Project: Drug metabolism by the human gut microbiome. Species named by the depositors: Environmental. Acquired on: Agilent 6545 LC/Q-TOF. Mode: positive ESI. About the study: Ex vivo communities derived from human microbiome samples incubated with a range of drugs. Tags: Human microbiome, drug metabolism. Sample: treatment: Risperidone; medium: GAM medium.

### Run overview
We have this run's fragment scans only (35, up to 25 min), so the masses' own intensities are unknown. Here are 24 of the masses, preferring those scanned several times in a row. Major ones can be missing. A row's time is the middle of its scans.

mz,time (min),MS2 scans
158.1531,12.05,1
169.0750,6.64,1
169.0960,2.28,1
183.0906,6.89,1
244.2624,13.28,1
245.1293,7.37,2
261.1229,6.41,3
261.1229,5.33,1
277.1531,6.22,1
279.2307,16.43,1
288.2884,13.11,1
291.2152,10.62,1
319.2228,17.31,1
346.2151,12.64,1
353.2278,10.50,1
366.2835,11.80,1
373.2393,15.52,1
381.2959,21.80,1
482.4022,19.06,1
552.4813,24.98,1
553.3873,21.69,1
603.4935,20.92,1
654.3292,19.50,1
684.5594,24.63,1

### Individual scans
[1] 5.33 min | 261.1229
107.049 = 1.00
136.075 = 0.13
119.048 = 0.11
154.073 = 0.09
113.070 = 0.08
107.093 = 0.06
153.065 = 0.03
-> [M+H]+ of C14H16N2O3. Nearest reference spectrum cyclo(tyrosyl-prolyl), O=C1NC(Cc2ccc(O)cc2)C(=O)N2CCCC12; the fit is partial, so an isomer is as likely.
Fragment ions: 153.065 C7H9N2O2+ | 136.075 C8H10NO+ | 119.048 C8H7O+ | 113.070 C5H9N2O+ | 107.049 C7H7O+

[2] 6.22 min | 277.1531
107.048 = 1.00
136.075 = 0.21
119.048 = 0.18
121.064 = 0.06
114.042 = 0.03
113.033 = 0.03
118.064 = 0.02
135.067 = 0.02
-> C15H20N2O3, [M+H]+: Cyclo(Tyr-Leu) or an isomer (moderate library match). CC(C)CC1NC(=O)C(Cc2ccc(O)cc2)NC1=O.
Fragment ions: 136.075 C8H10NO+ | 121.064 C8H9O+ | 119.048 C8H7O+ | 118.064 C8H8N+ | 113.033 C4H5N2O2+ | 107.048 C7H7O+

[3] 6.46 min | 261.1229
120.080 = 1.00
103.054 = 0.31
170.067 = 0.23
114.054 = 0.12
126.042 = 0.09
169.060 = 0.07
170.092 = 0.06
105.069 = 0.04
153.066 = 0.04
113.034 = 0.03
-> C14H16N2O3, [M+H]+: cyclo(Phe-4-Hyp) or an isomer (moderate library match). O=C1NC(Cc2ccccc2)C(=O)N2CC(O)CC12.
Fragment ions: 169.060 C7H9N2O3+ (C7H8 lost) | 153.066 C7H9N2O2+ | 120.080 C8H10N+ | 114.054 C5H8NO2+ | 113.034 C4H5N2O2+ | 105.069 C8H9+ | 103.054 C8H7+

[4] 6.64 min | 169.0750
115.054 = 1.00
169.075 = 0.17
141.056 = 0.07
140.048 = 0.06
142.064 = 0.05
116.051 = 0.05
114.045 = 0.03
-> Level 2: Norharman | C11H8N2 | [M+H]+ | c1ccc2c(c1)[nH]c1cnccc12.
Fragment ions: 169.075 C11H9N2+ (precursor) | 142.064 C10H8N+ (HCN lost) | 140.048 C10H6N+ (CH3N lost) | 115.054 C9H7+ (C2H2N2 lost)

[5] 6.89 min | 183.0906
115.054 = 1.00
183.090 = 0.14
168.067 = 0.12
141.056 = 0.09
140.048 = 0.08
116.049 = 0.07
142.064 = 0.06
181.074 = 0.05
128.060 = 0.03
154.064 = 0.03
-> [M+H]+ of Harman (C12H10N2); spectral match. Cc1nccc2c1[nH]c1ccccc12 A positional isomer or stereoisomer could give the same spectrum.
Fragment ions: 183.090 C12H11N2+ (precursor) | 154.064 C11H8N+ (CH3N lost) | 142.064 C10H8N+ (C2H3N lost) | 140.048 C10H6N+ (C2H5N lost) | 116.049 C8H6N+ (C4H5N lost) | 115.054 C9H7+ (C3H4N2 lost)

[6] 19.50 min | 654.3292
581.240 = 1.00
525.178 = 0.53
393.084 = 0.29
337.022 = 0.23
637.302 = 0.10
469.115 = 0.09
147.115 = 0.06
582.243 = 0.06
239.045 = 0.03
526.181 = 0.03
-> Likely CC(C)(C)c1ccc(OP2(=O)OCC3(CO2)COP(=O)(Oc2ccc(C(C)(C)C)cc2C(C)(C)C)OC3)c(C(C)(C)C)c1 (C33H50O8P2, [M+NH4]+). (p = 0.72).
Ranked candidates for C33H50O8P2 [M+NH4]+: CC(C)(C)c1ccc(OP2(=O)OCC3(CO2)COP(=O)(Oc2ccc(C(C)(C)C)cc2C(C)(C)C)OC3)c(C(C)(C)C)c1: 72% | none of these: 28%
Fragment ions: 637.302 C33H51O8P2+ (NH3 lost) | 581.240 C29H43O8P2+ (C4H11N lost) | 525.178 C25H35O8P2+ | 469.115 C21H27O8P2+ | 393.084 C15H23O8P2+ | 147.115 C11H15+

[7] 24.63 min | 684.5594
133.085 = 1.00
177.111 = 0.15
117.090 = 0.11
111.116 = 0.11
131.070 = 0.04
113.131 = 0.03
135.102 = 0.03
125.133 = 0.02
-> [M+NH4]+ of C36H74O10; a weak lead is CCCCCCCCCCCCCCCCCCOCCOCCOCCOCCOCCOCCOCCOCCOCCO or something close to it. (p = 0.52).
Ranked candidates for C36H74O10 [M+NH4]+: CCCCCCCCCCCCCCCCCCOCCOCCOCCOCCOCCOCCOCCOCCOCCO: 36% | none of these: 64%
Fragment ions: 117.090 C6H13O2+ | 111.116 C8H15+

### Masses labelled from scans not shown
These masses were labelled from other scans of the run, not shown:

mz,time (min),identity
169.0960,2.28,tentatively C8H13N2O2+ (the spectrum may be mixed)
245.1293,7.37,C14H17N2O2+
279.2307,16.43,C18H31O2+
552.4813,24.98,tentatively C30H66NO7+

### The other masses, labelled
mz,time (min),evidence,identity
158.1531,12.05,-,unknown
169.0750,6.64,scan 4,"putatively Norharman, C11H8N2 [M+H]+"
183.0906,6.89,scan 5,"putatively Harman, C12H10N2 [M+H]+"
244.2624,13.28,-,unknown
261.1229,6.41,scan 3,"tentatively cyclo(Phe-4-Hyp) or an isomer, C14H16N2O3 [M+H]+"
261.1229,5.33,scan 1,"tentatively cyclo(tyrosyl-prolyl) or an isomer, C14H16N2O3 [M+H]+"
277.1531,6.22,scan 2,"tentatively Cyclo(Tyr-Leu) or an isomer, C15H20N2O3 [M+H]+"
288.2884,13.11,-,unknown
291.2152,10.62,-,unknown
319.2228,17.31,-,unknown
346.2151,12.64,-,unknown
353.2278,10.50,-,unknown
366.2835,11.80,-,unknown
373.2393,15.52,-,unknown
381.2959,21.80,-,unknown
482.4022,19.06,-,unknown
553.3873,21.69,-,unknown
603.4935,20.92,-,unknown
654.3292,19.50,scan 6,"likely CC(C)(C)c1ccc(OP2(=O)OCC3(CO2)COP(=O)(Oc2ccc(C(C)(C)C)cc2C(C)(C)C)OC3)c(C(C)(C)C)c1, C33H50O8P2 [M+NH4]+, usually a lab contaminant"
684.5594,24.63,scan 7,"tentatively CCCCCCCCCCCCCCCCCCOCCOCCOCCOCCOCCOCCOCCOCCOCCO or an isomer, C36H74O10 [M+NH4]+, usually a lab contaminant"

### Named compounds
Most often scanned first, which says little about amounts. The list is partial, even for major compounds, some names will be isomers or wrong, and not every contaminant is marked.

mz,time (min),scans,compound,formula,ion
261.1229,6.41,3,tentatively cyclo(Phe-4-Hyp) or an isomer,C14H16N2O3,[M+H]+
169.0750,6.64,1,putatively Norharman,C11H8N2,[M+H]+
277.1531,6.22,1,tentatively Cyclo(Tyr-Leu) or an isomer,C15H20N2O3,[M+H]+
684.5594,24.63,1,"tentatively CCCCCCCCCCCCCCCCCCOCCOCCOCCOCCOCCOCCOCCOCCOCCO or an isomer, usually a lab contaminant",C36H74O10,[M+NH4]+
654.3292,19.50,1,"likely CC(C)(C)c1ccc(OP2(=O)OCC3(CO2)COP(=O)(Oc2ccc(C(C)(C)C)cc2C(C)(C)C)OC3)c(C(C)(C)C)c1, usually a lab contaminant",C33H50O8P2,[M+NH4]+
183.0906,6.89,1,putatively Harman,C12H10N2,[M+H]+
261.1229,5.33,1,tentatively cyclo(tyrosyl-prolyl) or an isomer,C14H16N2O3,[M+H]+